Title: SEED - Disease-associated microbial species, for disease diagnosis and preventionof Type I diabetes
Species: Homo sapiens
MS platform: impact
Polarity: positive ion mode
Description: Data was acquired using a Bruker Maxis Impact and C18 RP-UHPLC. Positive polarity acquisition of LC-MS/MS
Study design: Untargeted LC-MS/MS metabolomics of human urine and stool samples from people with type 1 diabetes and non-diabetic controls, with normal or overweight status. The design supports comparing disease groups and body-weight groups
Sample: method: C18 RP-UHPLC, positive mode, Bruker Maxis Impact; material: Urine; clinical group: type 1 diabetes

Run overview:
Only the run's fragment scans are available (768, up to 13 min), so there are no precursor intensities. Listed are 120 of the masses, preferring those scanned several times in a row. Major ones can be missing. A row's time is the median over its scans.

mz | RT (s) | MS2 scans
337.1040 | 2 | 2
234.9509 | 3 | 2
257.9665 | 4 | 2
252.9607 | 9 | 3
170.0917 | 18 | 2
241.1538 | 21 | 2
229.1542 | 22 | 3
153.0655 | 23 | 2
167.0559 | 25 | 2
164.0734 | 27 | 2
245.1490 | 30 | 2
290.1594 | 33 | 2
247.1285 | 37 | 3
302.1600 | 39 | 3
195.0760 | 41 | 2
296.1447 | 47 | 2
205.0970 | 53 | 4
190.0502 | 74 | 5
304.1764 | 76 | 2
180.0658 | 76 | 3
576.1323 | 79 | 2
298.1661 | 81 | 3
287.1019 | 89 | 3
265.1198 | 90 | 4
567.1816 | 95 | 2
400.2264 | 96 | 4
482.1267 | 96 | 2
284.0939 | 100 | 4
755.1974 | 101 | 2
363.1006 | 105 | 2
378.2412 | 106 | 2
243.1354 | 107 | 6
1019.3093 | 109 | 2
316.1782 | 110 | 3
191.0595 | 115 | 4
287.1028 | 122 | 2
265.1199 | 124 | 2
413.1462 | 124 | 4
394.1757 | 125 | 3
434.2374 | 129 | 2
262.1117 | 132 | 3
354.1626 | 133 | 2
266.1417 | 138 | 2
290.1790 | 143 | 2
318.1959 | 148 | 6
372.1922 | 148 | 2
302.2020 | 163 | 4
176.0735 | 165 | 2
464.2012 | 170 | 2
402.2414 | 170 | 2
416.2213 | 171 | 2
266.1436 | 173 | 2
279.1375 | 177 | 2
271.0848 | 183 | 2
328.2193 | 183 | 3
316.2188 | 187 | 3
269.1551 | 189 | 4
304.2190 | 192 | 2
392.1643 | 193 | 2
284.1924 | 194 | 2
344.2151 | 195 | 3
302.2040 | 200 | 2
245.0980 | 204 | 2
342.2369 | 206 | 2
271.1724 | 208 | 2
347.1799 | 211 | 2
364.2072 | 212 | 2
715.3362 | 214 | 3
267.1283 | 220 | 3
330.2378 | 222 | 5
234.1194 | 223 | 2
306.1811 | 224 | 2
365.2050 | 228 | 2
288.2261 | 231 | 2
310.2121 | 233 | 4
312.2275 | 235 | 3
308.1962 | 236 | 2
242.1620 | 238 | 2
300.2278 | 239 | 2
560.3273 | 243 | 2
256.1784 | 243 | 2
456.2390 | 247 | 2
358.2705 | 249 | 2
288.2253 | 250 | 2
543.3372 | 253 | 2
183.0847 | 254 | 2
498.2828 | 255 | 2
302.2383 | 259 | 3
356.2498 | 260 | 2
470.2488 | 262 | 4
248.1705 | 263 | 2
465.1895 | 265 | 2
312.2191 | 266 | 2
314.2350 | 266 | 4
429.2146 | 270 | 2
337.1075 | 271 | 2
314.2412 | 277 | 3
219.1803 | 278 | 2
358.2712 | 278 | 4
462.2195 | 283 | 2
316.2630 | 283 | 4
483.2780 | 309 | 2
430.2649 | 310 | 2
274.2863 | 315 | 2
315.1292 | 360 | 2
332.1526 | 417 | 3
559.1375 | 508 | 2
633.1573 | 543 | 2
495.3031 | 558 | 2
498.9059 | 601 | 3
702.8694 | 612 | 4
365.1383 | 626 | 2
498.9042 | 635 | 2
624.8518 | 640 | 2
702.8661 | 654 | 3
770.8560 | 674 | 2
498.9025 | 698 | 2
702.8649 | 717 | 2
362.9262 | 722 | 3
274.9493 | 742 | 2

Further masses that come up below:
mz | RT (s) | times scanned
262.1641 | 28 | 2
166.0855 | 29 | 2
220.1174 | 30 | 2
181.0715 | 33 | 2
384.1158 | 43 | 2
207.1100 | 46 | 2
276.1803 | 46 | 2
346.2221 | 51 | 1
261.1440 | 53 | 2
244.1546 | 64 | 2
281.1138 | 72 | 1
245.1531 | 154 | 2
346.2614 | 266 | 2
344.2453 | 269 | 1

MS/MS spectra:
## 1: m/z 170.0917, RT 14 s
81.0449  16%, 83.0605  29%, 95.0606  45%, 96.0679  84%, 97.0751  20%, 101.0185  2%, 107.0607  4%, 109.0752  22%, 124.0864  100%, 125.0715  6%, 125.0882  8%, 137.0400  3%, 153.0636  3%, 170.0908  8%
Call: 1-Methyl-L-histidine, C7H11N3O2, [M+H]+, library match (level 2). SMILES C(N)(Cc1cn(C)cn1)C(=O)O.
Peak formulas, by exact mass:
- m/z 170.0908 precursor
- m/z 125.0715 C6H9N2O+ (CH3NO lost)
- m/z 124.0864 C6H10N3+ (CH2O2 lost)
- m/z 109.0752 C6H9N2+ (CH3NO2 lost)
- m/z 107.0607 C6H7N2+ (CH5NO2 lost)
- m/z 97.0751 C5H9N2+ (C2H3NO2 lost)
- m/z 95.0606 C5H7N2+ (C2H5NO2 lost)
- m/z 83.0605 C4H7N2+ (C3H5NO2 lost)

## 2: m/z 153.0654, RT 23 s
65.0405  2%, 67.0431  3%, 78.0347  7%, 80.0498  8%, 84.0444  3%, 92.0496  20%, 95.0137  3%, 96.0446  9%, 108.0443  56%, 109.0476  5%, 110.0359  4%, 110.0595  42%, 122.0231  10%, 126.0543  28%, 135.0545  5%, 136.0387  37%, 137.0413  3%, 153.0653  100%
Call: Formula C7H8N2O2, ion [M+H]+. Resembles N1-Methyl-2-pyridone-5-carboxamide (Cn1cc(C(=N)O)ccc1=O) but not peak for peak; possibly an isomer.
Peak formulas, by exact mass:
- m/z 136.0387 C7H6NO2+ (NH3 lost)
- m/z 135.0545 C7H7N2O+ (H2O lost)
- m/z 122.0231 C6H4NO2+ (CH5N lost)
- m/z 110.0595 C6H8NO+ (HNCO lost)
- m/z 108.0443 C6H6NO+ (CH3NO lost)
- m/z 92.0496 C6H6N+ (CH3NO2 lost)
- m/z 84.0444 C4H6NO+ (C3H3NO lost)
- m/z 80.0498 C5H6N+ (C2H3NO2 lost)
- m/z 78.0347 C5H4N+ (C2H5NO2 lost)
- m/z 65.0405 C5H5+ (C2H4N2O2 lost)

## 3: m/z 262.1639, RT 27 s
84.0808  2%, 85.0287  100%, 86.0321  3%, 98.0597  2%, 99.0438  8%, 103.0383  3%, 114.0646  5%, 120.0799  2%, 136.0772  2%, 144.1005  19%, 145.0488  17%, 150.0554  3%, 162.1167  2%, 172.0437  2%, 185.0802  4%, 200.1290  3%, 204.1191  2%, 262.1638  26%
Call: CAR 5:0;O, C12H23NO5, [M+H]+; acylcarnitine by its class-specific fragments.
Peak formulas, by exact mass:
- m/z 262.1638 precursor
- m/z 145.0488 C6H9O4+
- m/z 144.1005 C7H14NO2+
- m/z 99.0438 C5H7O2+
- m/z 85.0287 C4H5O2+

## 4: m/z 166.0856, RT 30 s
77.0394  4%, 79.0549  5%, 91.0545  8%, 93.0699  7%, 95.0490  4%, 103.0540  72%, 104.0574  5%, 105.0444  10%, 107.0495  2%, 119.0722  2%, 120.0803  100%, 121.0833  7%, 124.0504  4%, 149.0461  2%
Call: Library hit: Phenylalanine; C9H11NO2; [M+H]+; c1(CC(N)C(=O)O)ccccc1.
Peak formulas, by exact mass:
- m/z 120.0803 C8H10N+ phenylalanine immonium
- m/z 103.0540 C8H7+ (CH5NO2 lost)
- m/z 95.0490 C6H7O+ (C3H5NO lost)
- m/z 93.0699 C7H9+ (C2H3NO2 lost)
- m/z 91.0545 C7H7+ benzyl/tropylium
- m/z 79.0549 C6H7+ (C3H5NO2 lost)

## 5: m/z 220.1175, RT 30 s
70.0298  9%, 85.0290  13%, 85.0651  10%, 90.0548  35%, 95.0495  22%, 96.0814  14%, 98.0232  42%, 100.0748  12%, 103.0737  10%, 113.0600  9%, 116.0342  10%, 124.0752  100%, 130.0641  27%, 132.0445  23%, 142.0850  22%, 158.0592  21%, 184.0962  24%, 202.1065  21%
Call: [M+H]+ of C9H17NO5, probably pantothenic acid, CC(C)(CO)C(O)C(=O)NCCC(=O)O.
Peak formulas, by exact mass:
- m/z 202.1065 C9H16NO4+ (H2O lost)
- m/z 184.0962 C9H14NO3+ (2 H2O lost)
- m/z 142.0850 C7H12NO2+ (C2H6O3 lost)
- m/z 132.0445 C8H6NO+
- m/z 130.0641 C9H8N+
- m/z 124.0752 C7H10NO+
- m/z 116.0342 C4H6NO3+
- m/z 113.0600 C6H9O2+
- m/z 103.0737 C5H11O2+
- m/z 100.0748 C5H10NO+
- m/z 98.0232 C4H4NO2+
- m/z 96.0814 C6H10N+
- m/z 95.0495 C6H7O+
- m/z 90.0548 C3H8NO2+
- m/z 85.0651 C5H9O+
- m/z 85.0290 C4H5O2+
- m/z 70.0298 C3H4NO+
Structure candidates for C9H17NO5 [M+H]+, most likely first:
- pantothenic acid, CC(C)(CO)C(O)C(=O)NCCC(=O)O, p=0.80
- 3-[(3,5-dihydroxy-3-methylpentanoyl)amino]propanoic acid, CC(O)(CCO)CC(=O)NCCC(=O)O, p=0.03
- other, p=0.17

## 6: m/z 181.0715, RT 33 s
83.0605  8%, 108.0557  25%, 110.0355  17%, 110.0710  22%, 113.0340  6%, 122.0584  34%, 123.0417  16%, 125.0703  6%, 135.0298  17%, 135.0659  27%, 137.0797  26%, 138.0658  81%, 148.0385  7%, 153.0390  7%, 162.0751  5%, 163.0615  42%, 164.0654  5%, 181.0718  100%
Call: Tentative: Theobromine (C7H8N4O2, [M+H]+), Cn1cnc2c1c(=O)[nH]c(=O)n2C, or a close isomer.
Peak formulas, by exact mass:
- m/z 181.0718 precursor
- m/z 163.0615 C7H7N4O+ (H2O lost)
- m/z 138.0658 C6H8N3O+ (HNCO lost)
- m/z 135.0659 C6H7N4+ (CH2O2 lost)
- m/z 113.0340 C4H5N2O2+ (C3H4N2 lost)
- m/z 110.0710 C5H8N3+ (C2HNO2 lost)
- m/z 108.0557 C5H6N3+ (C2H3NO2 lost)

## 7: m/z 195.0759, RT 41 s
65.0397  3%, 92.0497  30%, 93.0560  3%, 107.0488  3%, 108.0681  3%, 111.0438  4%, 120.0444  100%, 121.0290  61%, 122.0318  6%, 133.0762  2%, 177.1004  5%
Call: [M+H]+ of C9H10N2O3, probably 4-Aminohippuric acid, Nc1ccc(C(=O)NCC(=O)O)cc1.
Peak formulas, by exact mass:
- m/z 121.0290 C7H5O2+ (C2H6N2O lost)
- m/z 120.0444 C7H6NO+ (C2H5NO2 lost)
- m/z 92.0497 C6H6N+
Structure candidates for C9H10N2O3 [M+H]+, most likely first:
- 4-Aminohippuric acid, Nc1ccc(C(=O)NCC(=O)O)cc1, p=0.80
- other, p=0.20

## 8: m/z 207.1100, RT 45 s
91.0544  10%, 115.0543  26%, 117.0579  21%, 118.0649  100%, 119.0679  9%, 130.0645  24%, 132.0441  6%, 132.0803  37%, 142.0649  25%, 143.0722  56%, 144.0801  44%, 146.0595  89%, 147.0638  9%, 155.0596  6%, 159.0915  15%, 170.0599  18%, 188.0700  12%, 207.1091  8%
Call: [M+Na]+ of C9H16N2O2, probably N-[3-(2-oxopyrrolidin-1-yl)propyl]acetamide, CC(=O)NCCCN1CCCC1=O. Another ion of the same compound would help confirm this.
Peak formulas, by exact mass:
- m/z 207.1091 precursor
- m/z 146.0595 C7H9NNaO+ (C2H7NO lost)
- m/z 144.0801 C8H11NNa+ (CH5NO2 lost)
- m/z 118.0649 C8H8N+
- m/z 115.0543 C9H7+
- m/z 91.0544 C7H7+

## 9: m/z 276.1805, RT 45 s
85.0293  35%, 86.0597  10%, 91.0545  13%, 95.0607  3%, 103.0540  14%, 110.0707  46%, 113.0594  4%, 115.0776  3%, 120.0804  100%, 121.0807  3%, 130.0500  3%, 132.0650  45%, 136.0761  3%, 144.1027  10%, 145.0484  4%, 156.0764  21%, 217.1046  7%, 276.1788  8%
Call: Probably CAR 6:0;O, C13H25NO5, as [M+H]+.
Peak formulas, by exact mass:
- m/z 276.1788 precursor
- m/z 144.1027 C7H14NO2+
- m/z 132.0650 C5H10NO3+
- m/z 120.0804 C8H10N+
- m/z 103.0540 C8H7+
- m/z 91.0545 C7H7+
- m/z 86.0597 C4H8NO+
- m/z 85.0293 C4H5O2+

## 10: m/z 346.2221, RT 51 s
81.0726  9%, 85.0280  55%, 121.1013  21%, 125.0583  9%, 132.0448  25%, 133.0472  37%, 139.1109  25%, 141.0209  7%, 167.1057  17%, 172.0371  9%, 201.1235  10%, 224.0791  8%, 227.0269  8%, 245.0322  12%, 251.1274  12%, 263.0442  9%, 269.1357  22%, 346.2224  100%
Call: [M+H]+ of CAR 10:1;O2, C17H31NO6 (rule-based lipid annotation).
Peak formulas, by exact mass:
- m/z 346.2224 precursor
- m/z 269.1357 C14H21O5+
- m/z 251.1274 C14H19O4+
- m/z 167.1057 C10H15O2+
- m/z 139.1109 C9H15O+
- m/z 132.0448 C8H6NO+
- m/z 125.0583 C7H9O2+
- m/z 121.1013 C9H13+
- m/z 85.0280 C4H5O2+

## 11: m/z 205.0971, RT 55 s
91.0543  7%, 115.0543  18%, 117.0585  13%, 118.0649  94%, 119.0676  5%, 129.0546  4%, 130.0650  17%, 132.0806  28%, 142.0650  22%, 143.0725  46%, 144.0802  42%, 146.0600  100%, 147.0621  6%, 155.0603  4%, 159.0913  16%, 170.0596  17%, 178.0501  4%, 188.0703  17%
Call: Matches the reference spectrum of Tryptophan. Formula C11H12N2O2, ion [M+H]+, structure NC(Cc1c[nH]c2ccccc12)C(=O)O.
Peak formulas, by exact mass:
- m/z 188.0703 C11H10NO2+ (NH3 lost)
- m/z 170.0596 C11H8NO+ (H2O + NH3 lost)
- m/z 159.0913 C10H11N2+ tryptophan immonium
- m/z 146.0600 C9H8NO+ (C2H5NO lost)
- m/z 144.0802 C10H10N+ (CH3NO2 lost)
- m/z 142.0650 C10H8N+ (CH5NO2 lost)
- m/z 132.0806 C9H10N+ (C2H3NO2 lost)
- m/z 130.0650 C9H8N+ indolylmethyl (quinolinium)
- m/z 118.0649 C8H8N+ (C3H5NO2 lost)
- m/z 115.0543 C9H7+ (C2H6N2O2 lost)
- m/z 91.0543 C7H7+

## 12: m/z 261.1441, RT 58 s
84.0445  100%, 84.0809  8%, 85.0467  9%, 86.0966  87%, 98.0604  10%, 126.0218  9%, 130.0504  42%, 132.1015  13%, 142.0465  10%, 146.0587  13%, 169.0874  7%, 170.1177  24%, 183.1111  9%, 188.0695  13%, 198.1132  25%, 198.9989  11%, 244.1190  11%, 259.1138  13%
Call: Likely gamma-Glutamylleucine, CC(C)CC(NC(=O)CCC(N)C(=O)O)C(=O)O or a close isomer (C11H20N2O5, [M+H]+). Likely class: Carboxylic acids and derivatives.
Peak formulas, by exact mass:
- m/z 244.1190 C11H18NO5+ (NH3 lost)
- m/z 198.1132 C10H16NO3+ (CH5NO2 lost)
- m/z 183.1111 C9H15N2O2+ (C2H6O3 lost)
- m/z 170.1177 C9H16NO2+ (C2H5NO3 lost)
- m/z 169.0874 C9H13O3+ (C2H8N2O2 lost)
- m/z 146.0587 C9H8NO+
- m/z 132.1015 C6H14NO2+
- m/z 130.0504 C5H8NO3+
- m/z 98.0604 C5H8NO+
- m/z 86.0966 C5H12N+
- m/z 84.0809 C5H10N+
- m/z 84.0445 C4H6NO+
Structure candidates for C11H20N2O5 [M+H]+, most likely first:
- gamma-Glutamylleucine, CC(C)CC(NC(=O)CCC(N)C(=O)O)C(=O)O, p=0.45
- gamma-Glu-Ile, CCC(C)C(NC(=O)CCC(N)C(=O)O)C(=O)O, p=0.05
- CC(C)CC(NC(CCC(N)=O)C(=O)O)C(=O)O, p=0.04
- Glu-Leu, CC(C)CC(NC(=O)C(N)CCC(=O)O)C(=O)O, p=0.03
- other, p=0.43

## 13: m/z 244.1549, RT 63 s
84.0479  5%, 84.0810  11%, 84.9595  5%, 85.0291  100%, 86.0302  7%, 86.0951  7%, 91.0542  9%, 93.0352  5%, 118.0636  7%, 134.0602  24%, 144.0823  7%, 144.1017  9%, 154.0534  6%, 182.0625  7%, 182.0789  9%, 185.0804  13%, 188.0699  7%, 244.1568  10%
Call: Level 3: CAR 5:1 | C12H21NO4 | [M+H]+.
Peak formulas, by exact mass:
- m/z 244.1568 precursor
- m/z 185.0804 C9H13O4+ (C3H9N lost)
- m/z 144.1017 C7H14NO2+
- m/z 144.0823 C10H10N+
- m/z 134.0602 C8H8NO+
- m/z 118.0636 C8H8N+
- m/z 93.0352 C6H5O+
- m/z 91.0542 C7H7+
- m/z 86.0951 C5H12N+
- m/z 85.0291 C4H5O2+
- m/z 84.0810 C5H10N+

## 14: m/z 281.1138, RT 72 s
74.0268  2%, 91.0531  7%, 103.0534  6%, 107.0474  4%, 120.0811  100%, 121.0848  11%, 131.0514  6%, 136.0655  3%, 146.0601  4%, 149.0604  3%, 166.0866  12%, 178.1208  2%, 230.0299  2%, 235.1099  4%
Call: [M+H]+ of C13H16N2O5; best candidate, uncertain: beta-aspartyl-phenylalanine, NC(CC(=O)NC(Cc1ccccc1)C(=O)O)C(=O)O.
Peak formulas, by exact mass:
- m/z 166.0866 C9H12NO2+
- m/z 120.0811 C8H10N+
- m/z 107.0474 C7H7O+
- m/z 103.0534 C8H7+
- m/z 91.0531 C7H7+
Structure candidates for C13H16N2O5 [M+H]+, most likely first:
- beta-aspartyl-phenylalanine, NC(CC(=O)NC(Cc1ccccc1)C(=O)O)C(=O)O, p=0.53
- Asp-Phe, NC(CC(=O)O)C(=O)NC(Cc1ccccc1)C(=O)O, p=0.06
- other, p=0.41

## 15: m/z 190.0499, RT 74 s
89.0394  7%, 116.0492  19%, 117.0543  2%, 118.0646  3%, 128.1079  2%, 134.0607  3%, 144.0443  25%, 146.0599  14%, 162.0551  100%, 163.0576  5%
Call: Kynurenic acid, C10H7NO3, [M+H]+, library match (level 2). SMILES O=C(O)c1cc(=O)c2ccccc2[nH]1 Could also be 1-oxo-1,2-dihydroisoquinoline-3-carboxylic acid (O=C(O)c1cc2ccccc2c(=O)[nH]1).
Peak formulas, by exact mass:
- m/z 162.0551 C9H8NO2+ (CO lost)
- m/z 144.0443 C9H6NO+ (CH2O2 lost)
- m/z 134.0607 C8H8NO+ (C2O2 lost)
- m/z 116.0492 C8H6N+ (C2H2O3 lost)
- m/z 89.0394 C7H5+

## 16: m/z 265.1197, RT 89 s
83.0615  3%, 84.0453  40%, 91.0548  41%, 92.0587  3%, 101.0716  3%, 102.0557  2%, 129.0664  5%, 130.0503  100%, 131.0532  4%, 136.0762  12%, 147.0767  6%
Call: [M+H]+ of Phenylacetylglutamine (C13H16N2O4); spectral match. C(=O)(Cc1ccccc1)NC(CCC(N)=O)C(=O)O.
Peak formulas, by exact mass:
- m/z 147.0767 C5H11N2O3+
- m/z 136.0762 C8H10NO+
- m/z 130.0503 C5H8NO3+
- m/z 129.0664 C5H9N2O2+
- m/z 102.0557 C4H8NO2+
- m/z 101.0716 C4H9N2O+
- m/z 91.0548 C7H7+ benzyl/tropylium
- m/z 84.0453 C4H6NO+
- m/z 83.0615 C4H7N2+

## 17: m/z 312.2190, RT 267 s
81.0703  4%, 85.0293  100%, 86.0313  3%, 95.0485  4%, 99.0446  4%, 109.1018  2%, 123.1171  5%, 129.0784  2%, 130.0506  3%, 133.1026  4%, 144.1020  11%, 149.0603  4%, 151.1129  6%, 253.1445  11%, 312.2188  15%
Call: Fragments are those of a acylcarnitine. Mass fits CAR 10:2, C17H29NO4, as [M+H]+.
Peak formulas, by exact mass:
- m/z 312.2188 precursor
- m/z 253.1445 C14H21O4+ (C3H9N lost)
- m/z 151.1129 C10H15O+
- m/z 149.0603 C9H9O2+
- m/z 144.1020 C7H14NO2+
- m/z 123.1171 C9H15+
- m/z 85.0293 C4H5O2+
- m/z 81.0703 C6H9+

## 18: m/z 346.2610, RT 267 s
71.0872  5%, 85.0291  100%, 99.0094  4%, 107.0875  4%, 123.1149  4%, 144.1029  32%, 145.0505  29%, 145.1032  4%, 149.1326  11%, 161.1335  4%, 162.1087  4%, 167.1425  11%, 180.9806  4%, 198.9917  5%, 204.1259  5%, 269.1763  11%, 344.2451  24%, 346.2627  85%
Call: Lipid: CAR 11:0;O (C18H35NO5, [M+H]+).
Peak formulas, by exact mass:
- m/z 346.2627 precursor
- m/z 269.1763 C15H25O4+
- m/z 167.1425 C11H19O+
- m/z 149.1326 C11H17+
- m/z 145.0505 C6H9O4+
- m/z 144.1029 C7H14NO2+
- m/z 99.0094 C4H3O3+
- m/z 85.0291 C4H5O2+
- m/z 71.0872 C5H11+

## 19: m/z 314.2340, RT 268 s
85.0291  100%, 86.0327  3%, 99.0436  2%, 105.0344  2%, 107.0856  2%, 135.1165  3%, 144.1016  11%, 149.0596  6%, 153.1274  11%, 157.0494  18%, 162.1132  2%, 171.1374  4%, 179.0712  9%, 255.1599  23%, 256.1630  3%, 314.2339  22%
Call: Fragments are those of a acylcarnitine. Mass fits CAR 10:1, C17H31NO4, as [M+H]+.
Peak formulas, by exact mass:
- m/z 314.2339 precursor
- m/z 255.1599 C14H23O4+ (C3H9N lost)
- m/z 157.0494 C7H9O4+
- m/z 153.1274 C10H17O+
- m/z 149.0596 C9H9O2+
- m/z 144.1016 C7H14NO2+
- m/z 85.0291 C4H5O2+

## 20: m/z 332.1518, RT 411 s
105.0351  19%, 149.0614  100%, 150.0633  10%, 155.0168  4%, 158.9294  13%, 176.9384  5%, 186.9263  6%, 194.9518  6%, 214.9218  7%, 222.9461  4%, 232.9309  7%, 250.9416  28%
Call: [M+NH4]+ of C18H18O5, probably Diethylene glycol dibenzoate, O=C(OCCOCCOC(=O)c1ccccc1)c1ccccc1.
Peak formulas, by exact mass:
- m/z 149.0614 C9H9O2+
- m/z 105.0351 C7H5O+ benzoyl
Structure candidates for C18H18O5 [M+NH4]+, most likely first:
- Diethylene glycol dibenzoate, O=C(OCCOCCOC(=O)c1ccccc1)c1ccccc1, p=0.87
- 1-(1-benzoyloxyethoxy)ethyl benzoate, CC(OC(=O)c1ccccc1)OC(C)OC(=O)c1ccccc1, p=0.04
- other, p=0.09

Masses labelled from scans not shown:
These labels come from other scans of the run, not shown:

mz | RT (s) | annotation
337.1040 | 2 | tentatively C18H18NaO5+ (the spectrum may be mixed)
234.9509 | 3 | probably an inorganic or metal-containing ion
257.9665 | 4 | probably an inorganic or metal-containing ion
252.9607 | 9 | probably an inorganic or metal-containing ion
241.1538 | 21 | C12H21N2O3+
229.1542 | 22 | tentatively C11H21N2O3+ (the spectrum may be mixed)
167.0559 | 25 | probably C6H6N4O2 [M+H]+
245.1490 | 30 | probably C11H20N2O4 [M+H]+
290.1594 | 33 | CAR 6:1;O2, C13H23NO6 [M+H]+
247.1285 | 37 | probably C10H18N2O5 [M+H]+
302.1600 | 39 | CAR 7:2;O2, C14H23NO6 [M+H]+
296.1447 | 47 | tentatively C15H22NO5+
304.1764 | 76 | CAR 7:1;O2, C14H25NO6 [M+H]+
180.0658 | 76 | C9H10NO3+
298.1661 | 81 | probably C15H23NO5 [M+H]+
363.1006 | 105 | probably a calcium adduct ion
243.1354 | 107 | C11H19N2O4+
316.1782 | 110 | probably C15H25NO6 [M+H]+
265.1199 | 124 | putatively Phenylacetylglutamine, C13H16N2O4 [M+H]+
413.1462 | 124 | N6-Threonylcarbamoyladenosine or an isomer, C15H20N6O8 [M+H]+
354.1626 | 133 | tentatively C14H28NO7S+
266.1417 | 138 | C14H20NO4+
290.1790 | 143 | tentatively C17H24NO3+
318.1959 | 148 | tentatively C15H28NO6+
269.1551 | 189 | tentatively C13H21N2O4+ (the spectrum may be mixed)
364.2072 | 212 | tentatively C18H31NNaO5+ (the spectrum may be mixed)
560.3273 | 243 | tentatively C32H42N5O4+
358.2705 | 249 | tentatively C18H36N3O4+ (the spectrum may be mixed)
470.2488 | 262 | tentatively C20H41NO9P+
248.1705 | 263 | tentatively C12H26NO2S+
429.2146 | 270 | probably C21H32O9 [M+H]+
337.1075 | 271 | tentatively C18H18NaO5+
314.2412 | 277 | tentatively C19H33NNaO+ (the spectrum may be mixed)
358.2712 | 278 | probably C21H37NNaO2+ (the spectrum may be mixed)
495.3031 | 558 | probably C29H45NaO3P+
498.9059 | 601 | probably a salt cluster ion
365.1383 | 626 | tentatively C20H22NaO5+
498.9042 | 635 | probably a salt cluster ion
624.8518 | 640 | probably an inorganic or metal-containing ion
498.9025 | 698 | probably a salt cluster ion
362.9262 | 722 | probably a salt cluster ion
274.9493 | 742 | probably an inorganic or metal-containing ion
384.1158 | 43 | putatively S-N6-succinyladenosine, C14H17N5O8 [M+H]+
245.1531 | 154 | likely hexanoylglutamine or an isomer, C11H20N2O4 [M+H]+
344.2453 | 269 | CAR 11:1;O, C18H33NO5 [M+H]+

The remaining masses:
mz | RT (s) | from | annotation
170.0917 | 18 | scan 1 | putatively 1-Methyl-L-histidine, C7H11N3O2 [M+H]+
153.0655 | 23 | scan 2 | tentatively N1-Methyl-2-pyridone-5-carboxamide or an isomer, C7H8N2O2 [M+H]+
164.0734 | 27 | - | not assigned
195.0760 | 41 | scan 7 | likely 4-Aminohippuric acid, C9H10N2O3 [M+H]+
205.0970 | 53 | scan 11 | putatively Tryptophan, C11H12N2O2 [M+H]+
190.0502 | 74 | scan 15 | putatively Kynurenic acid or an isomer, C10H7NO3 [M+H]+
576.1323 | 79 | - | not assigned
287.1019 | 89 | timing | probably [M+Na]+ of the molecule that gives 265.1198 (putatively Phenylacetylglutamine)
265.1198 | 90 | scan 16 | putatively Phenylacetylglutamine, C13H16N2O4 [M+H]+
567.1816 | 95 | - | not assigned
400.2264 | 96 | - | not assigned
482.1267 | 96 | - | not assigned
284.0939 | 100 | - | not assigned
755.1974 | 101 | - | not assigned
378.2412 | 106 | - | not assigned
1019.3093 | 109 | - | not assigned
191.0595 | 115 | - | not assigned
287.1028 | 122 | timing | probably [M+Na]+ of the molecule that gives 265.1199 (putatively Phenylacetylglutamine)
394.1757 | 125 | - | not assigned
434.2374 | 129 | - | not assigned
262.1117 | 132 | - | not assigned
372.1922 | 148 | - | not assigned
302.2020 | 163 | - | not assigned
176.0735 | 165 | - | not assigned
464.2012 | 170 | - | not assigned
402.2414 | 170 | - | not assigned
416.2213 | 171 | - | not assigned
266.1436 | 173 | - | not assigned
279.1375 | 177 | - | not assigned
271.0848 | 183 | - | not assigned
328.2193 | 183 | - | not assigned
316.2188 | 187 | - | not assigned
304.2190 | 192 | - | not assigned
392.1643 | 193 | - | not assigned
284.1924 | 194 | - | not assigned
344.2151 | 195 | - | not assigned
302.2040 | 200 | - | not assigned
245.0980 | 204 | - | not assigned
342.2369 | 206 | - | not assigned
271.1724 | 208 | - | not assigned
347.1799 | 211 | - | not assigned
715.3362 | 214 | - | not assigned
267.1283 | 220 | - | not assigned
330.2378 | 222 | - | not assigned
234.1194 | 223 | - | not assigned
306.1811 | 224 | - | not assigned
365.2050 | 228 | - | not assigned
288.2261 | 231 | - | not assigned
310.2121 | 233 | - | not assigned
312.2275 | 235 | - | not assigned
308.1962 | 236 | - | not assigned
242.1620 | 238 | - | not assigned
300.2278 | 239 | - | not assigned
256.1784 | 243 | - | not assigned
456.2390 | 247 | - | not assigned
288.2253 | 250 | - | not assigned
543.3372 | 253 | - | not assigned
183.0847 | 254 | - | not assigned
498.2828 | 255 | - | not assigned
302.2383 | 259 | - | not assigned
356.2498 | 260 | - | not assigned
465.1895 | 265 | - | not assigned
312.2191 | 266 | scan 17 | CAR 10:2, C17H29NO4 [M+H]+
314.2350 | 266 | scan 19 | CAR 10:1, C17H31NO4 [M+H]+
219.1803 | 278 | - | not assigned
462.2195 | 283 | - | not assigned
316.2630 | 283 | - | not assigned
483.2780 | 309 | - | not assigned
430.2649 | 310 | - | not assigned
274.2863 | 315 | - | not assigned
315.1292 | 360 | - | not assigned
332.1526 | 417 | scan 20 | likely Diethylene glycol dibenzoate, C18H18O5 [M+NH4]+, usually a lab contaminant
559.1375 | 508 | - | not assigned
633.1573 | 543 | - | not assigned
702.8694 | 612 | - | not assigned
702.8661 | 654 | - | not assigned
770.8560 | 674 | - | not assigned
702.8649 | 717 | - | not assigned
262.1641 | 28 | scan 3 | CAR 5:0;O, C12H23NO5 [M+H]+
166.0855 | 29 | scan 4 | putatively Phenylalanine, C9H11NO2 [M+H]+
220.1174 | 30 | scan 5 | likely pantothenic acid, C9H17NO5 [M+H]+
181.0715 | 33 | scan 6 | tentatively Theobromine or an isomer, C7H8N4O2 [M+H]+
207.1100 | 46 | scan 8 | likely N-[3-(2-oxopyrrolidin-1-yl)propyl]acetamide, C9H16N2O2 [M+Na]+
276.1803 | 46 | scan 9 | likely CAR 6:0;O, C13H25NO5 [M+H]+
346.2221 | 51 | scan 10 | CAR 10:1;O2, C17H31NO6 [M+H]+
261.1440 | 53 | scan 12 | likely gamma-Glutamylleucine or an isomer, C11H20N2O5 [M+H]+
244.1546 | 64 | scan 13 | CAR 5:1, C12H21NO4 [M+H]+
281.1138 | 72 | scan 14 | tentatively beta-aspartyl-phenylalanine, C13H16N2O5 [M+H]+
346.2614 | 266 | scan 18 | CAR 11:0;O, C18H35NO5 [M+H]+

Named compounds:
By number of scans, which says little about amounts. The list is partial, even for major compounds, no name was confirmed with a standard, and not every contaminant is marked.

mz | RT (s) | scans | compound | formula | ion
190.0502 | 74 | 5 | putatively Kynurenic acid or an isomer | C10H7NO3 | [M+H]+
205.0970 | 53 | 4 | putatively Tryptophan | C11H12N2O2 | [M+H]+
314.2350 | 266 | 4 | CAR 10:1 | C17H31NO4 | [M+H]+
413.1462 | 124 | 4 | N6-Threonylcarbamoyladenosine or an isomer | C15H20N6O8 | [M+H]+
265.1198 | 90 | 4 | putatively Phenylacetylglutamine | C13H16N2O4 | [M+H]+
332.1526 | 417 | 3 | likely Diethylene glycol dibenzoate, usually a lab contaminant | C18H18O5 | [M+NH4]+
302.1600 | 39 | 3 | CAR 7:2;O2 | C14H23NO6 | [M+H]+
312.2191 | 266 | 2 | CAR 10:2 | C17H29NO4 | [M+H]+
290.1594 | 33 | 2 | CAR 6:1;O2 | C13H23NO6 | [M+H]+
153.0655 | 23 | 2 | tentatively N1-Methyl-2-pyridone-5-carboxamide or an isomer | C7H8N2O2 | [M+H]+
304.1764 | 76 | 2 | CAR 7:1;O2 | C14H25NO6 | [M+H]+
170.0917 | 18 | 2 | putatively 1-Methyl-L-histidine | C7H11N3O2 | [M+H]+
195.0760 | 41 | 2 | likely 4-Aminohippuric acid | C9H10N2O3 | [M+H]+
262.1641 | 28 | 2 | CAR 5:0;O | C12H23NO5 | [M+H]+
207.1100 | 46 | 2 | likely N-[3-(2-oxopyrrolidin-1-yl)propyl]acetamide | C9H16N2O2 | [M+Na]+
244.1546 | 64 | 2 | CAR 5:1 | C12H21NO4 | [M+H]+
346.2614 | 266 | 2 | CAR 11:0;O | C18H35NO5 | [M+H]+
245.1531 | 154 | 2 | likely hexanoylglutamine or an isomer | C11H20N2O4 | [M+H]+
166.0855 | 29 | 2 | putatively Phenylalanine | C9H11NO2 | [M+H]+
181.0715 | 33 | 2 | tentatively Theobromine or an isomer | C7H8N4O2 | [M+H]+
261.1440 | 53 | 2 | likely gamma-Glutamylleucine or an isomer | C11H20N2O5 | [M+H]+
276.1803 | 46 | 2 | likely CAR 6:0;O | C13H25NO5 | [M+H]+
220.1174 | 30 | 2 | likely pantothenic acid | C9H17NO5 | [M+H]+
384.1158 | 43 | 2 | putatively S-N6-succinyladenosine | C14H17N5O8 | [M+H]+
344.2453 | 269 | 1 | CAR 11:1;O | C18H33NO5 | [M+H]+
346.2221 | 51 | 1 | CAR 10:1;O2 | C17H31NO6 | [M+H]+
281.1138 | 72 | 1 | tentatively beta-aspartyl-phenylalanine | C13H16N2O5 | [M+H]+